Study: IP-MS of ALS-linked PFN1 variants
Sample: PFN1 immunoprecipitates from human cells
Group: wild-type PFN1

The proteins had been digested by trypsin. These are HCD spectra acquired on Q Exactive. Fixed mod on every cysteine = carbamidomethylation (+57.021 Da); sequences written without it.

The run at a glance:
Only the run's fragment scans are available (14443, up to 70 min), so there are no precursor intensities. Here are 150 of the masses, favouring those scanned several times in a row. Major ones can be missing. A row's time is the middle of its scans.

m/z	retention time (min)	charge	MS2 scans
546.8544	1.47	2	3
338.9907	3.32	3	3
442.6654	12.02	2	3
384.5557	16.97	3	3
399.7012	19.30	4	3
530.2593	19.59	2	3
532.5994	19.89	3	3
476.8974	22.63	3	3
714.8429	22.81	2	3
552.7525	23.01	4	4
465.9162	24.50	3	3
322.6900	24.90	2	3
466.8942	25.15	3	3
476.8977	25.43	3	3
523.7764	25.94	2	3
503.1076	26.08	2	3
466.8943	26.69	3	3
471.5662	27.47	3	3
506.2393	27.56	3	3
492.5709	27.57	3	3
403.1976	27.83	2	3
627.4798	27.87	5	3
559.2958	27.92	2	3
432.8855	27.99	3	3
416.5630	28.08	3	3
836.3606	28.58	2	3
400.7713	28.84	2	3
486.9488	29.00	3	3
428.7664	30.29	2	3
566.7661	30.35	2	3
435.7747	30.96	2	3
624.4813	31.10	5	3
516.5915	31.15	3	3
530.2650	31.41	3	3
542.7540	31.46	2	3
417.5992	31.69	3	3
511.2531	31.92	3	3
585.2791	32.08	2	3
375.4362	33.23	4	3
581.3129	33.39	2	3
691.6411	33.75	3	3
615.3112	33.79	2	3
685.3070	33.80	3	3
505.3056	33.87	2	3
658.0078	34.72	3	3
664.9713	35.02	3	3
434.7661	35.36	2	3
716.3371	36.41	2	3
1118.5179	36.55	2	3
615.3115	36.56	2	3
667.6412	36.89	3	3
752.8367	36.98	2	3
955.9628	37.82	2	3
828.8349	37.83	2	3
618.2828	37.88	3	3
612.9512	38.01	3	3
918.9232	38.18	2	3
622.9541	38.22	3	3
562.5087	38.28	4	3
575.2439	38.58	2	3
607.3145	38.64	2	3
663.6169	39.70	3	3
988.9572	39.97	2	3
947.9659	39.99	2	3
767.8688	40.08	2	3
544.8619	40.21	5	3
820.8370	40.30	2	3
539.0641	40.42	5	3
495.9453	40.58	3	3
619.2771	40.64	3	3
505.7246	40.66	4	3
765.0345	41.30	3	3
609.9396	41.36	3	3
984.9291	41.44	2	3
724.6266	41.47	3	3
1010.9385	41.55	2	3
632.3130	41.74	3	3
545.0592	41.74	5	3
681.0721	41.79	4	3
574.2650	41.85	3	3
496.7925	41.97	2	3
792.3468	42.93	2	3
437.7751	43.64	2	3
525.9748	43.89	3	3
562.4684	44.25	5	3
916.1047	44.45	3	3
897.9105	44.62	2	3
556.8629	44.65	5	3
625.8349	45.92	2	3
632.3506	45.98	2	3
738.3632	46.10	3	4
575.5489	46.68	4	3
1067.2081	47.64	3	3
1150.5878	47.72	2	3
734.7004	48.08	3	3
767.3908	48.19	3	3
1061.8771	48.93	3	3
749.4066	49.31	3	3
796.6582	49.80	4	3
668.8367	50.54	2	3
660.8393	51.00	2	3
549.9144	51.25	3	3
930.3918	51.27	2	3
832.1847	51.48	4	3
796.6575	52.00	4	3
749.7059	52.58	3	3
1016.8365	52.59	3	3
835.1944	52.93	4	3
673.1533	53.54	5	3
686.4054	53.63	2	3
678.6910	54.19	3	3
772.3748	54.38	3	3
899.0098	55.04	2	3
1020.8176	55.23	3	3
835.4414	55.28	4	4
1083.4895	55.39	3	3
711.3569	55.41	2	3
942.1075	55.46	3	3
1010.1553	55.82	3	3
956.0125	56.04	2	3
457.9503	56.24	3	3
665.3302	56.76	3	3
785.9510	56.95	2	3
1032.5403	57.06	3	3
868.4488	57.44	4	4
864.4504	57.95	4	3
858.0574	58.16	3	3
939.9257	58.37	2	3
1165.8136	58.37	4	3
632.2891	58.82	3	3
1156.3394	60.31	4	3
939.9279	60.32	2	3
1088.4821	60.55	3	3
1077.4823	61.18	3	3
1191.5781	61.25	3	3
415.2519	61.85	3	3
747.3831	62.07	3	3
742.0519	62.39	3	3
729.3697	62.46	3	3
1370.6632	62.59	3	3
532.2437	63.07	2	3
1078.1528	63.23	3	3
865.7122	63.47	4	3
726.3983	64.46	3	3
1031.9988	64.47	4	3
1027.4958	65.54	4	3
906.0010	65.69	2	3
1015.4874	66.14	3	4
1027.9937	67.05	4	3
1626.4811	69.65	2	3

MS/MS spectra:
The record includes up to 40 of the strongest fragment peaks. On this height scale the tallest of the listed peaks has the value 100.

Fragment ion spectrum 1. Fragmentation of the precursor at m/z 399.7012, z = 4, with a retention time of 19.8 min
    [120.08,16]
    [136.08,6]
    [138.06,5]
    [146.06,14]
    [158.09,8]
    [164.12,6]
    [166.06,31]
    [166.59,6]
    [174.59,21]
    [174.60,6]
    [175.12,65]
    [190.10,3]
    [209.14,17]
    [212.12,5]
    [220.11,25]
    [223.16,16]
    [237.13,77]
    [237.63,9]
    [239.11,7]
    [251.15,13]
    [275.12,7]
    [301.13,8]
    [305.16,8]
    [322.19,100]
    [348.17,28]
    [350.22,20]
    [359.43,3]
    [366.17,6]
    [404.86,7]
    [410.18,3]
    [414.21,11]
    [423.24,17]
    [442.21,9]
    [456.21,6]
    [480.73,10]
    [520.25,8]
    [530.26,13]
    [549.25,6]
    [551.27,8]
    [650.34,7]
Top hit: VHIYHHTGNNTFR
How sure: secure, 99%
Lower-ranked matches: n/a
Fragment matches: {"imm F": 120.08, "imm Y": 136.08, "y1-NH3": 158.09, "y1": 175.12, "a2": 209.14, "y3++": 212.12, "int HI-CO": 223.16, "b2": 237.13, "int HT": 239.11, "int HI": 251.15, "int HH": 275.12, "int YH": 301.13, "y2-NH3": 305.16, "y2": 322.19, "b3": 350.22, "int HTGN": 410.18, "int HIY": 414.21, "y3": 423.24, "y4-NH3": 520.25, "b9++": 530.26, "int HIYH": 551.27, "b5": 650.34}

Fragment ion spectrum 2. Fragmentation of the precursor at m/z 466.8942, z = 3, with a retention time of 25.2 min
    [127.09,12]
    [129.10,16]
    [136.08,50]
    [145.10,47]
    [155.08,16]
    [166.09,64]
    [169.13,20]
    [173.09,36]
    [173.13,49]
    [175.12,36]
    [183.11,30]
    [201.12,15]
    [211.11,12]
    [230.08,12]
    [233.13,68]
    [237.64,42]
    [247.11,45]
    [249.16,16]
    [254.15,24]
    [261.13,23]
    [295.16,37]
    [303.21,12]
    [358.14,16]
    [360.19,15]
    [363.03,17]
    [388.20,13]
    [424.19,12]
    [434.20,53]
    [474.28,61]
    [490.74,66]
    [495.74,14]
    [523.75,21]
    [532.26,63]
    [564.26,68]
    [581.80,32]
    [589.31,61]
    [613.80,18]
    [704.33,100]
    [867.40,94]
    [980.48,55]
Top hit: ATVM[Oxidation]LYDDGNKR
How sure: secure, 99%
Lower-ranked matches: n/a
Fragment matches: {"imm Y": 136.08, "a2": 145.10, "b2-H2O": 155.08, "b2": 173.09, "int TV-CO": 173.13, "y1": 175.12, "int TV-H2O": 183.11, "int TV": 201.12, "int M[Oxidation]L-CO": 233.13, "y4++": 237.64, "int VM[Oxidation]": 247.11, "b3-H2O": 254.15, "int M[Oxidation]L": 261.13, "y5++": 295.16, "y2": 303.21, "int VM[Oxidation]L": 360.19, "int M[Oxidation]LY": 424.19, "y7++": 434.20, "y4": 474.28, "y8++": 490.74, "y9-CH4SO++": 532.26, "y9++": 564.26, "y10-CH4SO++": 581.80, "y5": 589.31, "y10++": 613.80, "y6": 704.33, "y7": 867.40, "y8": 980.48}

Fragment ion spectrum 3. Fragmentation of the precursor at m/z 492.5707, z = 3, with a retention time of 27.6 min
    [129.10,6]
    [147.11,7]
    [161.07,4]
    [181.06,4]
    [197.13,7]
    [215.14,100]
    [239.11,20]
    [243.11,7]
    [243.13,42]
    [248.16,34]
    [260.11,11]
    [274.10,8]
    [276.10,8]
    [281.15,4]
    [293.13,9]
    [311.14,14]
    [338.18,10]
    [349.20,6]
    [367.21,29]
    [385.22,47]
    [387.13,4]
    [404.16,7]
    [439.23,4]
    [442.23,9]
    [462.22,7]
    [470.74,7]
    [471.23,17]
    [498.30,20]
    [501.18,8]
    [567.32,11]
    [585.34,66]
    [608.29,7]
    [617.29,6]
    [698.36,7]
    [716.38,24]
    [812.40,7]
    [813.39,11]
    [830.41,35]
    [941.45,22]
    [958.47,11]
Top hit: LESGMQNMSIHTK
How sure: secure, 99%
Lower-ranked matches: n/a
Fragment matches: {"y1-H2O": 129.10, "y1": 147.11, "a2": 215.14, "int HT": 239.11, "int QN": 243.11, "b2": 243.13, "y2": 248.16, "int MQ": 260.11, "int ESG": 274.10, "int SGM": 276.10, "int SIH": 338.18, "y3-H2O": 367.21, "y3": 385.22, "int SGMQ": 404.16, "int SIHT": 439.23, "y8-H2O++": 470.74, "y8-NH3++": 471.23, "y4": 498.30, "y5-H2O": 567.32, "y5": 585.34, "y11-H2O++": 608.29, "y11++": 617.29, "y6-H2O": 698.36, "y6": 716.38, "y7-H2O": 812.40, "y7-NH3": 813.39, "y7": 830.41, "y8-NH3": 941.45, "y8": 958.47}

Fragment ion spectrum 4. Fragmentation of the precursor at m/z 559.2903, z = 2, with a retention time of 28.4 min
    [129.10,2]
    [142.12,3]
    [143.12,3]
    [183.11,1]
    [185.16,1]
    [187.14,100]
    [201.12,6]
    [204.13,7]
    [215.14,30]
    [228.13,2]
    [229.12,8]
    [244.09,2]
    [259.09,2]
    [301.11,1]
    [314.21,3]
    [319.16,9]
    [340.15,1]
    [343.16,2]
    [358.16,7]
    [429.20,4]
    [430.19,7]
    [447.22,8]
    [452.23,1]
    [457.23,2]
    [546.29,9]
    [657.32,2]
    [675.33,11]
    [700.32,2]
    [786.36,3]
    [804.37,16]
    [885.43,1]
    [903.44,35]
Top hit: TIVEEVQDGK
How sure: secure, 99%
Lower-ranked matches: n/a
Fragment matches: {"y1-H2O": 129.10, "a2": 187.14, "int VE-CO": 201.12, "y2": 204.13, "b2": 215.14, "int VQ": 228.13, "int VE": 229.12, "int QD": 244.09, "int EE": 259.09, "int QDG": 301.11, "b3": 314.21, "y3": 319.16, "int VEE-H2O": 340.15, "int VQD": 343.16, "int VEE": 358.16, "y4-H2O": 429.20, "y4-NH3": 430.19, "y4": 447.22, "y8++": 452.23, "int VEEV": 457.23, "y5": 546.29, "y6-H2O": 657.32, "y6": 675.33, "y7-H2O": 786.36, "y7": 804.37, "y8-H2O": 885.43, "y8": 903.44}

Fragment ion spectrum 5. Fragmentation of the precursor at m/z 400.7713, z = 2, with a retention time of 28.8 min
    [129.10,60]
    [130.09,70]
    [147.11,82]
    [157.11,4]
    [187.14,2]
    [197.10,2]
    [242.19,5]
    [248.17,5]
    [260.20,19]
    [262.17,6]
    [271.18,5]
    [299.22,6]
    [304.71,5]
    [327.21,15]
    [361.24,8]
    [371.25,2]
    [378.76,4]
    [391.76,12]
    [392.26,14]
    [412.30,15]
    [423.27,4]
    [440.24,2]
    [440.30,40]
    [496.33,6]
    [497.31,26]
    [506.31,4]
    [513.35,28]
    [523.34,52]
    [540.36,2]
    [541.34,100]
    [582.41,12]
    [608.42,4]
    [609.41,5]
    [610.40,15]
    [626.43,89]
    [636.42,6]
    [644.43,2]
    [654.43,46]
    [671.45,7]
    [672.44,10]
Top hit: RGILTLK
How sure: secure, 98%
Lower-ranked matches: n/a
Fragment matches: {"y1-H2O": 129.10, "y1-NH3": 130.09, "y1": 147.11, "b2-NH3": 197.10, "y2-H2O": 242.19, "y2": 260.20, "b5-H2O++": 262.17, "b5++": 271.18, "a3": 299.22, "b3": 327.21, "y3": 361.24, "prec-H2O++": 391.76, "a4": 412.30, "b4-NH3": 423.27, "b4": 440.30, "a5": 513.35, "b5-H2O": 523.34, "b5": 541.34, "a6": 626.43, "b6-H2O": 636.42, "y6": 644.43, "b6": 654.43}

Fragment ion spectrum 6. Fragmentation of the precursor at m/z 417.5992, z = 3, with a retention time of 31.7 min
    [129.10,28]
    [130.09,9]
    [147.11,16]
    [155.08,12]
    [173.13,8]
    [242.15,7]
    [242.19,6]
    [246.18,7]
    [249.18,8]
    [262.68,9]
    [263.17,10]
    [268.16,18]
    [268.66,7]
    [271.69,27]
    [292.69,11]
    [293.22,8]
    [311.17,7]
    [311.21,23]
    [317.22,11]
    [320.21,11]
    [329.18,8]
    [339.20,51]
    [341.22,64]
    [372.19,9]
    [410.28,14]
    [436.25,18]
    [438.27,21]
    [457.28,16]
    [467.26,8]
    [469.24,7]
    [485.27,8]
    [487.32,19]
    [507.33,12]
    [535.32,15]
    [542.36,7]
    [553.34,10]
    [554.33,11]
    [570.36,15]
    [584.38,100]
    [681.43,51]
Top hit: LKQSLPPGLAVK
How sure: secure, 99%
Lower-ranked matches: n/a
Fragment matches: {"y1-H2O": 129.10, "y1-NH3": 130.09, "y1": 147.11, "int PG": 155.08, "int GLA": 242.15, "b2": 242.19, "y2": 246.18, "int PGL": 268.16, "y6++": 292.69, "int QSL-H2O": 311.17, "y3": 317.22, "int QSL": 329.18, "int PGLA": 339.20, "y7++": 341.22, "int PPGLA": 436.25, "b4": 457.28, "y5": 487.32, "int PPGLAV": 535.32, "a5": 542.36, "b5-NH3": 553.34, "b5": 570.36, "y6": 584.38, "y7": 681.43}

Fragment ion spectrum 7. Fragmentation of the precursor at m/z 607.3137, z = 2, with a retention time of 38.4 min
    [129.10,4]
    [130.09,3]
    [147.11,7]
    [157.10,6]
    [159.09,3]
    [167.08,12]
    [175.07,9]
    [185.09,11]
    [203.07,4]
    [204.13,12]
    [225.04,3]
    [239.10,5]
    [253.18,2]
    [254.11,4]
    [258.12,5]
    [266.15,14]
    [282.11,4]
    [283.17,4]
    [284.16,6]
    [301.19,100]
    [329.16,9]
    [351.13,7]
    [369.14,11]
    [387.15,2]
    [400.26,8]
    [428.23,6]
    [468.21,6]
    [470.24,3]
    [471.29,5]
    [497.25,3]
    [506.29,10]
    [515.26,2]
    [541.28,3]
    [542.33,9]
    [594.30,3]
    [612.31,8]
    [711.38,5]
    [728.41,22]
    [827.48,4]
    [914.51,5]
Top hit: DSPSVWAAVPGK
How sure: secure, 99%
Lower-ranked matches: n/a
Fragment matches: {"y1-H2O": 129.10, "y1-NH3": 130.09, "y1": 147.11, "int SP-CO": 157.10, "imm W": 159.09, "int SP-H2O": 167.08, "a2": 175.07, "int SP": 185.09, "b2": 203.07, "y2": 204.13, "int WA": 258.12, "b3-H2O": 282.11, "y3-H2O": 283.17, "y3-NH3": 284.16, "y3": 301.19, "int WAA": 329.16, "b4-H2O": 369.14, "b4": 387.15, "y4": 400.26, "int VWAA": 428.23, "b5-H2O": 468.21, "int PSVW": 470.24, "y5": 471.29, "y10++": 506.29, "int PSVWA": 541.28, "y6": 542.33, "int PSVWAA": 612.31, "y7-NH3": 711.38, "y7": 728.41, "y8": 827.48, "y9": 914.51}

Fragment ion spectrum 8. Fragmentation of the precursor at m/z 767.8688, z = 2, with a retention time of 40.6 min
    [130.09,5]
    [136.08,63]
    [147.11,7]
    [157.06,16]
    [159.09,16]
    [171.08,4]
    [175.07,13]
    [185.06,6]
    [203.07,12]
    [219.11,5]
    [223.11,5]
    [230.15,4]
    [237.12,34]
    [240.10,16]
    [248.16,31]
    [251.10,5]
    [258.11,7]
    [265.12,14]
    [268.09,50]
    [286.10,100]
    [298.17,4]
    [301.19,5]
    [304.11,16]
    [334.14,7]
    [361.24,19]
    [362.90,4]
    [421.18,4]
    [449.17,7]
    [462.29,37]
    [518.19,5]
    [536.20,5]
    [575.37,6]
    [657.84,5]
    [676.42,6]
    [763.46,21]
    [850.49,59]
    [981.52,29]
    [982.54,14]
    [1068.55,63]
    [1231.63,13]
Top hit: DSTYSMSSTLTLTK
How sure: secure, 99%
Lower-ranked matches: n/a
Fragment matches: {"y1-NH3": 130.09, "imm Y": 136.08, "y1": 147.11, "a2": 175.07, "b2-H2O": 185.06, "b2": 203.07, "int YS-CO": 223.11, "y2-H2O": 230.15, "int TY-CO": 237.12, "y2": 248.16, "int YS": 251.10, "int TY": 265.12, "b3-H2O": 286.10, "b3": 304.11, "y3": 361.24, "b4-H2O": 449.17, "y4": 462.29, "y5": 575.37, "y12-H2O++": 657.84, "y6": 676.42, "y7": 763.46, "y8": 850.49, "y9": 981.52, "y10": 1068.55, "y11": 1231.63}

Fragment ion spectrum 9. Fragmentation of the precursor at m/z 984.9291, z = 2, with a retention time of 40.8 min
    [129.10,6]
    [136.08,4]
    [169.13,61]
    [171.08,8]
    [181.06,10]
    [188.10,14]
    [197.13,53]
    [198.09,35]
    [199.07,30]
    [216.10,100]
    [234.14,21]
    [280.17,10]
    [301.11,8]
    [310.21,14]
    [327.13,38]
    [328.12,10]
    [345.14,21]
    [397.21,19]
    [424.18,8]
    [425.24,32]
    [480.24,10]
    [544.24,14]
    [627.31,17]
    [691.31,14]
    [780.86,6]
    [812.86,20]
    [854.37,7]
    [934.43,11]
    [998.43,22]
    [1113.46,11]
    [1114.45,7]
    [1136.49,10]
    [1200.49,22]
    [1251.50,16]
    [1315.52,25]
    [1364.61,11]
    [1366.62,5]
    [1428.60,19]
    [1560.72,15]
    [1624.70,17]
Top hit: NTEPVLDSDGSYFM[Oxidation]YSK
How sure: secure, 99%
Lower-ranked matches: n/a
Fragment matches: {"y1-H2O": 129.10, "imm Y": 136.08, "int PV-CO": 169.13, "a2": 188.10, "int PV": 197.13, "b2-H2O": 198.09, "b2-NH3": 199.07, "b2": 216.10, "y2": 234.14, "int PVL": 310.21, "b3-H2O": 327.13, "b3-NH3": 328.12, "b3": 345.14, "y3": 397.21, "b4-H2O": 424.18, "int PVLD": 425.24, "y4-CH4SO": 480.24, "y4": 544.24, "y5": 691.31, "y14-CH4SO++": 780.86, "y14++": 812.86, "y6": 854.37, "y8-CH4SO": 934.43, "y8": 998.43, "y9": 1113.46, "y10-CH4SO": 1136.49, "y10": 1200.49, "y11": 1315.52, "y12-CH4SO": 1364.61, "y12": 1428.60, "y14-CH4SO": 1560.72, "y14": 1624.70}

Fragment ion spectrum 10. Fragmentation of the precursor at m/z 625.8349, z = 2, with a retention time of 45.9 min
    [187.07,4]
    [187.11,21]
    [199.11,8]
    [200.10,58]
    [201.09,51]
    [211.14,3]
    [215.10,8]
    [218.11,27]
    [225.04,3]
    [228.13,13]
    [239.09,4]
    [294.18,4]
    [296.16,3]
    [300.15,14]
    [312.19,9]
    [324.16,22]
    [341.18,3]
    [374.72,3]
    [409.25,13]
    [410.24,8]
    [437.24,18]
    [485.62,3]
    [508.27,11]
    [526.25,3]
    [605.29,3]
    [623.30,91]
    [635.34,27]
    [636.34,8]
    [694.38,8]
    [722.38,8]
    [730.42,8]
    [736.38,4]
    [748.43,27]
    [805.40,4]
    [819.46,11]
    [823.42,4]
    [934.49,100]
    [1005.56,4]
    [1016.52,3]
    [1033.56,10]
Top hit: TPLPPELADVQA
How sure: secure, 99%
Lower-ranked matches: n/a
Fragment matches: {"int AD": 187.07, "int DV-CO": 187.11, "b2": 199.11, "y2-H2O": 200.10, "y2-NH3": 201.09, "int PL": 211.14, "int DV": 215.10, "y2": 218.11, "int VQ": 228.13, "b3-H2O": 294.18, "y3-NH3": 300.15, "b3": 312.19, "int PPE": 324.16, "b4": 409.25, "int LPPE": 437.24, "int PPELA": 508.27, "int PELAD": 526.25, "int PPELAD": 623.30, "b6": 635.34, "b7-H2O": 730.42, "b7": 748.43, "b8": 819.46, "b9": 934.49, "a10": 1005.56, "b10": 1033.56}

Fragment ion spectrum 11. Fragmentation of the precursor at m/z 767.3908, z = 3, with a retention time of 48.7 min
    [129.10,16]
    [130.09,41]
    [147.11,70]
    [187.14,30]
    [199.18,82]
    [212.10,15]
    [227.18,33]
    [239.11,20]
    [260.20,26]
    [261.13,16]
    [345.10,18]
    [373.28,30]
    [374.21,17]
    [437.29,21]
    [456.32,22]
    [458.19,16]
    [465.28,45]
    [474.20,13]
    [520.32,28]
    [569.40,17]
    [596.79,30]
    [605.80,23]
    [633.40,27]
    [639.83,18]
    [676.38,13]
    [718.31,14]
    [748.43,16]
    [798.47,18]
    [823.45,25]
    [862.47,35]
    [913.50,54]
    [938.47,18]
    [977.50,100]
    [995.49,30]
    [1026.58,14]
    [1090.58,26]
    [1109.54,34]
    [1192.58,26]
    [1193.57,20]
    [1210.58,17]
Top hit: IITHPNFN[Deamidated]GNTLDNDIM[Oxidation]LIK
How sure: secure, 99%
Lower-ranked matches: n/a
Fragment matches: {"y1-H2O": 129.10, "y1-NH3": 130.09, "y1": 147.11, "y3++": 187.14, "a2": 199.18, "int PN": 212.10, "b2": 227.18, "int TH": 239.11, "y2": 260.20, "int IM[Oxidation]": 261.13, "int DND": 345.10, "y3": 373.28, "int IM[Oxidation]L": 374.21, "a4": 437.29, "y4-CH4SO": 456.32, "int LDND": 458.19, "b4": 465.28, "int PNFN[Deamidated]": 474.20, "y4": 520.32, "y5-CH4SO": 569.40, "b11-H2O++": 596.79, "b11++": 605.80, "y5": 633.40, "b6": 676.38, "y6": 748.43, "y7-CH4SO": 798.47, "b7": 823.45, "y7": 862.47, "y8-CH4SO": 913.50, "b8": 938.47, "y8": 977.50, "b9": 995.49, "y9-CH4SO": 1026.58, "y9": 1090.58, "b10": 1109.54, "b11-H2O": 1192.58, "b11-NH3": 1193.57, "b11": 1210.58}

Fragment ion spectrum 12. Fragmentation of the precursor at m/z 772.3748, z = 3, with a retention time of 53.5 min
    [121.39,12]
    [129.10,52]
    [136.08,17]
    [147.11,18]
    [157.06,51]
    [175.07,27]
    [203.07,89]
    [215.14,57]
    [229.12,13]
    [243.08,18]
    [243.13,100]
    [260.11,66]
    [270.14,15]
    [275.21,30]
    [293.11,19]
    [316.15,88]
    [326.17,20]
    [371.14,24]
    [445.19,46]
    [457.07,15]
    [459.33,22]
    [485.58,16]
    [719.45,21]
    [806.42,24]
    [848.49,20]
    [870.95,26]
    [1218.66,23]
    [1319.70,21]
Top hit: SDLEMQYETLQEELM[Oxidation]ALKK
How sure: secure, 99%
Lower-ranked matches: n/a
Fragment matches: {"y1-H2O": 129.10, "imm Y": 136.08, "y1": 147.11, "a2": 175.07, "b2": 203.07, "int TL": 215.14, "int DL": 229.12, "int LE": 243.13, "int MQ": 260.11, "y2": 275.21, "int YE": 293.11, "b3": 316.15, "b4": 445.19, "y4": 459.33, "y6": 719.45, "y13++": 806.42, "y7": 848.49, "y10": 1218.66, "y11": 1319.70}

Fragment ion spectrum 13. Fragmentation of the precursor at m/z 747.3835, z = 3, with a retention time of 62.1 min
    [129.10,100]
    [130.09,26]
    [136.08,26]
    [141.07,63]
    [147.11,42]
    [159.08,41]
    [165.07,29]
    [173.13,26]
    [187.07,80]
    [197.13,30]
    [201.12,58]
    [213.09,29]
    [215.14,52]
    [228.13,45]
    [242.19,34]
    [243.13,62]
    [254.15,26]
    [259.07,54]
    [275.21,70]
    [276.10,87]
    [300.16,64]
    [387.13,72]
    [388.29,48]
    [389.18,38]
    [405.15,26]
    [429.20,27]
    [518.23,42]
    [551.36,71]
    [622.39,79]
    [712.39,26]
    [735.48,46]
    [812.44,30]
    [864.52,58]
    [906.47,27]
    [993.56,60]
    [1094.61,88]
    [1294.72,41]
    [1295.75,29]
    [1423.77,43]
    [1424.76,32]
Top hit: ADLEM[Oxidation]QIESLTEELAYLKK
How sure: secure, 99%
Lower-ranked matches: n/a
Fragment matches: {"y1-H2O": 129.10, "y1-NH3": 130.09, "imm Y": 136.08, "y1": 147.11, "a2": 159.08, "int SL-CO": 173.13, "b2": 187.07, "int LT-H2O": 197.13, "int SL": 201.12, "int LT": 215.14, "int LK": 242.19, "int LE": 243.13, "y2": 275.21, "int M[Oxidation]Q": 276.10, "b3": 300.16, "int EM[Oxidation]Q-H2O": 387.13, "y3": 388.29, "int M[Oxidation]QI": 389.18, "int EM[Oxidation]Q": 405.15, "b4": 429.20, "int LEM[Oxidation]Q": 518.23, "y4": 551.36, "y5": 622.39, "y12++": 712.39, "y6": 735.48, "y7": 864.52, "y15++": 906.47, "y8": 993.56, "y9": 1094.61, "y11": 1294.72, "y12": 1423.77}

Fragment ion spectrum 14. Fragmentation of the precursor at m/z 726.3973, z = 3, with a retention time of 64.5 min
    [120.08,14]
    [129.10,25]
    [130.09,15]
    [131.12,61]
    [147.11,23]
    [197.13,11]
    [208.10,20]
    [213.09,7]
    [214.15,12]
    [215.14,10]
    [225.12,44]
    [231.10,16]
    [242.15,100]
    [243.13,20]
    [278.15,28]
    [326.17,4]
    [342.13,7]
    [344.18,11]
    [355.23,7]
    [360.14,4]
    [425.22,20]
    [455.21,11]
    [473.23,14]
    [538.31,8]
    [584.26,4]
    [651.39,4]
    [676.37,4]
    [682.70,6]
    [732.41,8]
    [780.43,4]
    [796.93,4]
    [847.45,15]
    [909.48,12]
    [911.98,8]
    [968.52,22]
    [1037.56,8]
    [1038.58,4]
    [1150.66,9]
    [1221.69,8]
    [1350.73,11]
Top hit: LQLETEIEALKEELLFMK
How sure: secure, 99%
Lower-ranked matches: n/a
Fragment matches: {"imm F": 120.08, "y1-H2O": 129.10, "y1-NH3": 130.09, "y1": 147.11, "int ET-H2O": 213.09, "a2": 214.15, "int LE-CO": 215.14, "b2-NH3": 225.12, "int ET": 231.10, "b2": 242.15, "int LE": 243.13, "y2": 278.15, "int LET-H2O": 326.17, "int ETE-H2O": 342.13, "int LET": 344.18, "b3": 355.23, "int ETE": 360.14, "y3": 425.22, "int LETE": 473.23, "y4": 538.31, "y5": 651.39, "y12++": 732.41, "y6": 780.43, "y13++": 796.93, "y14++": 847.45, "y7": 909.48, "y15++": 911.98, "y16++": 968.52, "y8": 1037.56, "y9": 1150.66, "y10": 1221.69, "y11": 1350.73}

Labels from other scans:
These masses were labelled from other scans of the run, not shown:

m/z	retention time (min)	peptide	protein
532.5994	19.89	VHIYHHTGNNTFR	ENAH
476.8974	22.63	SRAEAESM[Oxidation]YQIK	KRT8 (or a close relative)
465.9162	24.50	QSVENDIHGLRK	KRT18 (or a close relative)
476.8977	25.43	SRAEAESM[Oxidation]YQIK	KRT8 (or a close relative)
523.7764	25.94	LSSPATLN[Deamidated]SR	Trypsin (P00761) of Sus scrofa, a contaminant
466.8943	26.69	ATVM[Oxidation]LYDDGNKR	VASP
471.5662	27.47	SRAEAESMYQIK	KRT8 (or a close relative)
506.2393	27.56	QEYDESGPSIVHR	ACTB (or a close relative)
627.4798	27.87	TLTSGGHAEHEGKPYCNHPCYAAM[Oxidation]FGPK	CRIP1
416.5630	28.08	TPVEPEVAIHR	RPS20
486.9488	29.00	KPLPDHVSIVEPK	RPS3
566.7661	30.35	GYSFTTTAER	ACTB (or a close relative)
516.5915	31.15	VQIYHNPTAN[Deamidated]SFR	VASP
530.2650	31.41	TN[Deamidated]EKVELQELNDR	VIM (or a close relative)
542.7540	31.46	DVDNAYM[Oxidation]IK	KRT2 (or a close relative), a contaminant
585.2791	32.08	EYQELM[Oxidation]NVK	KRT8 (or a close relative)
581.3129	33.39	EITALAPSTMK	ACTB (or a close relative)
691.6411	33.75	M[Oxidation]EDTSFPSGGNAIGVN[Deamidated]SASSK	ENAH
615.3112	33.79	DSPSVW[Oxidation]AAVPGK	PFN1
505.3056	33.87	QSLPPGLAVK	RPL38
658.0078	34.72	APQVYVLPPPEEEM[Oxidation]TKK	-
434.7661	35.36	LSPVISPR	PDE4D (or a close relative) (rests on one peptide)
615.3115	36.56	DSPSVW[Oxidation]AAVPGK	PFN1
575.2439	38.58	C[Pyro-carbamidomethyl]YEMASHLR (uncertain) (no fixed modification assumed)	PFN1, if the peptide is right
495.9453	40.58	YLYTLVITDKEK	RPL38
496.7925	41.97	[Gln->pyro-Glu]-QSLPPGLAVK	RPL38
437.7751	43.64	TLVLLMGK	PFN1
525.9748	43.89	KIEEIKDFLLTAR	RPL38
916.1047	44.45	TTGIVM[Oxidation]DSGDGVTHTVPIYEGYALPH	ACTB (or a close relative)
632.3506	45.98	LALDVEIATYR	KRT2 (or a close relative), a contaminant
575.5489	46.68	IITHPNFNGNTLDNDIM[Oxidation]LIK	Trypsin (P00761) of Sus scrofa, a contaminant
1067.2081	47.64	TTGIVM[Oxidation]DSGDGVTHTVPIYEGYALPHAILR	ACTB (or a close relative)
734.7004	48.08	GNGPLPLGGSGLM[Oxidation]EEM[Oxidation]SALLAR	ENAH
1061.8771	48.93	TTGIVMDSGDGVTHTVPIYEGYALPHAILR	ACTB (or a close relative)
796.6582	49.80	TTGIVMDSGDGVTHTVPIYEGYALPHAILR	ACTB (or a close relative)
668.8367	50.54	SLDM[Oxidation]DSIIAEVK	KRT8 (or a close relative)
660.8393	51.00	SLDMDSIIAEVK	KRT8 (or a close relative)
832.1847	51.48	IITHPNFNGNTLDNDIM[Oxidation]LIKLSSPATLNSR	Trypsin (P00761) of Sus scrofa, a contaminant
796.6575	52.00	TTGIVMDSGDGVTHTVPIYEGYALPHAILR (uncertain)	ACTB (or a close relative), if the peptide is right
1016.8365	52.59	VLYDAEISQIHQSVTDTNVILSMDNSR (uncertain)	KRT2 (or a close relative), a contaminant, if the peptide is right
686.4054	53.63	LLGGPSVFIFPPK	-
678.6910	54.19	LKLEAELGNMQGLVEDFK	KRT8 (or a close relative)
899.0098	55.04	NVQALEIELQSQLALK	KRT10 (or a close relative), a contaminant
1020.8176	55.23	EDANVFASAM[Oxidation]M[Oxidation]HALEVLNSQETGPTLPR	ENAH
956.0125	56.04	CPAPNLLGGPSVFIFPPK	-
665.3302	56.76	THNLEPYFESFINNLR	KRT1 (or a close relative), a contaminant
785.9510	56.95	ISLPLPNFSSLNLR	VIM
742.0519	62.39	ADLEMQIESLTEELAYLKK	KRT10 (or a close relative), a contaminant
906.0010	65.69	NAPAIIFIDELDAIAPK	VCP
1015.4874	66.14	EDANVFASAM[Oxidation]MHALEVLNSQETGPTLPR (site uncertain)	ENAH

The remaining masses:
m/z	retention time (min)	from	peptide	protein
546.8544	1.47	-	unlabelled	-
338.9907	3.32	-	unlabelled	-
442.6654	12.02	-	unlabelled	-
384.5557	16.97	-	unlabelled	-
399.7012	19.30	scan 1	VHIYHHTGNNTFR	ENAH
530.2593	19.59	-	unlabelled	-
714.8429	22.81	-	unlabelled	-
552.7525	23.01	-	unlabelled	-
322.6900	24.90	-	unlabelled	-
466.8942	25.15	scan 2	ATVM[Oxidation]LYDDGNKR	VASP
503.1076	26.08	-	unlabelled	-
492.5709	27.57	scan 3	LESGMQNMSIHTK	KRT8 (or a close relative)
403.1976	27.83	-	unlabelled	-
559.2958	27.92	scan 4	TIVEEVQDGK	KRT17 (or a close relative), a contaminant
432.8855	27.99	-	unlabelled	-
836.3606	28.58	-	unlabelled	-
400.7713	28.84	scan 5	RGILTLK	ACTB (or a close relative)
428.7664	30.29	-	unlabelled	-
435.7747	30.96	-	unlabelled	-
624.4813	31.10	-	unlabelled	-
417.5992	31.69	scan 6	LKQSLPPGLAVK	RPL38
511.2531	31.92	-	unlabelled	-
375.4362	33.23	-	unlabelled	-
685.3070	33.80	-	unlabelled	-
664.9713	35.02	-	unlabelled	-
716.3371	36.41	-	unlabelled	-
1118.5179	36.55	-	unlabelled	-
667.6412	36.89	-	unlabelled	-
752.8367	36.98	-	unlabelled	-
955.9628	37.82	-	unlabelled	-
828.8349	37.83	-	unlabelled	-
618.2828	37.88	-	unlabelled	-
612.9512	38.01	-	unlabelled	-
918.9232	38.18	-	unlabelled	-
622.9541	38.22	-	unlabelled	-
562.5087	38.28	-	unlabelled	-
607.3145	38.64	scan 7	DSPSVWAAVPGK	PFN1
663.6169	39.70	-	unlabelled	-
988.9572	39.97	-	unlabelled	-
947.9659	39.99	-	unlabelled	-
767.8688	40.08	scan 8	DSTYSMSSTLTLTK	-
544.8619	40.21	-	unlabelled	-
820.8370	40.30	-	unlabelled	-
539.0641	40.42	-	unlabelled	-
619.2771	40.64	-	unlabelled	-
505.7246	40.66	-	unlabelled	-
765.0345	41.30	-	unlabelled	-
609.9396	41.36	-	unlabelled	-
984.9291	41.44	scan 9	NTEPVLDSDGSYFM[Oxidation]YSK	-
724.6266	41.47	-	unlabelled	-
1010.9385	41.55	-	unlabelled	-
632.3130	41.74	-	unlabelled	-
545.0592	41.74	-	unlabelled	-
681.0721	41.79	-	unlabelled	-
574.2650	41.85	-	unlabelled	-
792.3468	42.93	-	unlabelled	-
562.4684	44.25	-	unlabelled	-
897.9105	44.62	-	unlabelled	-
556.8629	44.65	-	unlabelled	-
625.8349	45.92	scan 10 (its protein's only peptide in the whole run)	TPLPPELADVQA	ZNF706 (rests on one peptide)
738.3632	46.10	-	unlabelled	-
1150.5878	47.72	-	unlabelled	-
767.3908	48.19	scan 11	IITHPNFN[Deamidated]GNTLDNDIM[Oxidation]LIK	Trypsin (P00761) of Sus scrofa, a contaminant
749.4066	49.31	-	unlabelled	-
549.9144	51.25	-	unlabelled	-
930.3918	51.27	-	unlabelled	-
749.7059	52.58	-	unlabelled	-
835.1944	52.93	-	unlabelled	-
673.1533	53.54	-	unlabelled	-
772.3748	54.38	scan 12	SDLEMQYETLQEELM[Oxidation]ALKK	KRT9 (or a close relative), a contaminant
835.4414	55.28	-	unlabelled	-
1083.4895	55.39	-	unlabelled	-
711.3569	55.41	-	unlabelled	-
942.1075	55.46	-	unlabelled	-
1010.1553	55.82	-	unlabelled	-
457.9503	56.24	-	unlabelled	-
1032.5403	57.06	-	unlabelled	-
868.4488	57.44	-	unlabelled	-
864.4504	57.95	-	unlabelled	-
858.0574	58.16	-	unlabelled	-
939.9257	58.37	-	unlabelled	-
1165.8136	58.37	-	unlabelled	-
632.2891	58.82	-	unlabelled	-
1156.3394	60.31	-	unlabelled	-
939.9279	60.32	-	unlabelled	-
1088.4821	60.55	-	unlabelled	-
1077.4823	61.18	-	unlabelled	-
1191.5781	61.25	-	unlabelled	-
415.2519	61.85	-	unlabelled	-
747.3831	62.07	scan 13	ADLEM[Oxidation]QIESLTEELAYLKK	KRT10 (or a close relative), a contaminant
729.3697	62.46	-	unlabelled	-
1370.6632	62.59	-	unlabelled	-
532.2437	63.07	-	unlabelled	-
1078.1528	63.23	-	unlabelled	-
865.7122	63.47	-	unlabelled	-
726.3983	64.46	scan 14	LQLETEIEALKEELLFMK	KRT18 (or a close relative)
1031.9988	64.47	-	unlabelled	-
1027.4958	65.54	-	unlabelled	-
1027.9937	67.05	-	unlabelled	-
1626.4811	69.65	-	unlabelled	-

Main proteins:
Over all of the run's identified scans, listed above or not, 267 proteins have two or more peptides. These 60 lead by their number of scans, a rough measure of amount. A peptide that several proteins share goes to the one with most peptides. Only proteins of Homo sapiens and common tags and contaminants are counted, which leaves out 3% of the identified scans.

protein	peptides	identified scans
Actin, cytoplasmic 1 (ACTB, P60709)	63	294
Profilin-1 (PFN1, P07737)	28	176
Keratin, type II cytoskeletal 8 (KRT8, P05787)	34	126
Vimentin (VIM, P08670)	40	87
Trypsin (P00761, Sus scrofa), a common contaminant	27	84
Keratin, type II cytoskeletal 2 epidermal (KRT2, P35908), a common contaminant	39	80
Protein enabled homolog (ENAH, Q8N8S7)	26	78
Keratin, type I cytoskeletal 18 (KRT18, P05783)	29	74
Keratin, type I cytoskeletal 10 (KRT10, P13645), a common contaminant	35	71
Keratin, type II cytoskeletal 1 (KRT1, P04264), a common contaminant	29	67
Vasodilator-stimulated phosphoprotein (VASP, P50552)	20	62
Transitional endoplasmic reticulum ATPase (VCP, P55072)	40	59
Plectin (PLEC, Q15149)	47	51
Albumin (ALB, P02769, Bos taurus), a common contaminant	31	45
Keratin, type II cytoskeletal 7 (KRT7, P08729)	28	41
Keratin, type I cytoskeletal 17 (KRT17, Q04695), a common contaminant	21	41
Deubiquitinating protein VCPIP1 (VCPIP1, Q96JH7)	29	37
Gephyrin (GPHN, Q9NQX3)	25	33
Keratin, type I cytoskeletal 9 (KRT9, P35527), a common contaminant	18	33
Isoform 2 of Ribonucleoprotein PTB-binding 1 (RAVER1, Q8IY67-2)	20	29
Small ribosomal subunit protein uS3 (RPS3, P23396)	14	27
Large ribosomal subunit protein eL38 (RPL38, P63173)	7	26
Heat shock cognate 71 kDa protein (HSPA8, P11142)	19	24
Unconventional myosin-Ic (MYO1C, O00159)	19	22
Keratin, type I cytoskeletal 19 (KRT19, P08727)	14	22
Mitogen-activated protein kinase kinase kinase 20 (MAP3K20, Q9NYL2)	20	21
Protein diaphanous homolog 1 (DIAPH1, O60610)	17	21
Elongation factor 1-alpha 1 (EEF1A1, P68104) (or a close relative)	12	21
Keratin, type I cytoskeletal 14 (KRT14, P02533), a common contaminant	13	18
Small ribosomal subunit protein eS10 (RPS10, P46783)	7	17
Early endosome antigen 1 (EEA1, Q15075)	15	16
Cysteine and glycine-rich protein 1 (CSRP1, P21291)	9	16
Cytoplasmic 60S subunit biogenesis factor ZNF622 (ZNF622, Q969S3)	10	15
Ras-related C3 botulinum toxin substrate 1 (RAC1, P63000)	8	14
Cysteine-rich protein 2 (CRIP2, P52943)	8	14
EGF-like repeat and discoidin I-like domain-containing protein 3 (EDIL3, O43854)	12	13
Glyceraldehyde-3-phosphate dehydrogenase (GAPDH, P04406)	11	13
Keratin, type II cytoskeletal 5 (KRT5, P13647), a common contaminant	10	13
Small ribosomal subunit protein eS19 (RPS19, P39019)	10	13
Small ribosomal subunit protein uS7 (RPS5, P46782)	7	13
Small ribosomal subunit protein uS14 (RPS29, P62273)	5	13
Small ribosomal subunit protein uS10 (RPS20, P60866)	5	13
Actin, cytoplasmic 2 (ACTG1, P63261)	2	13
Phenylalanine--tRNA ligase beta subunit (FARSB, Q9NSD9)	12	12
Heat shock 70 kDa protein 1A (HSPA1A, P0DMV8)	11	12
NADH dehydrogenase [ubiquinone] 1 alpha subcomplex assembly factor 2 (NDUFAF2, Q8N183)	7	12
Small ribosomal subunit protein uS11 (RPS14, P62263)	6	11
Myosin-9 (MYH9, P35579)	10	10
Keratin, type II cytoskeletal 6A (KRT6A, P02538) (or a close relative), a common contaminant	9	10
Large ribosomal subunit protein uL10 (RPLP0, P05388)	9	10
Tubulin alpha-1B chain (TUBA1B, P68363) (or a close relative)	8	10
GTPase KRas (KRAS, P01116)	7	10
ADP/ATP translocase 2 (SLC25A5, P05141)	9	9
CCR4-NOT transcription complex subunit 1 (CNOT1, A5YKK6)	9	9
ATP-dependent RNA helicase DDX3X (DDX3X, O00571)	9	9
FAD-dependent oxidoreductase domain-containing protein 1 (FOXRED1, Q96CU9)	8	9
Large ribosomal subunit protein uL30 (RPL7, P18124)	8	9
Four and a half LIM domains protein 1 (FHL1, Q13642)	8	9
Ras-related protein Ral-A (RALA, P11233)	6	9
Transforming growth factor-beta-induced protein ig-h3 (TGFBI, Q15582)	8	8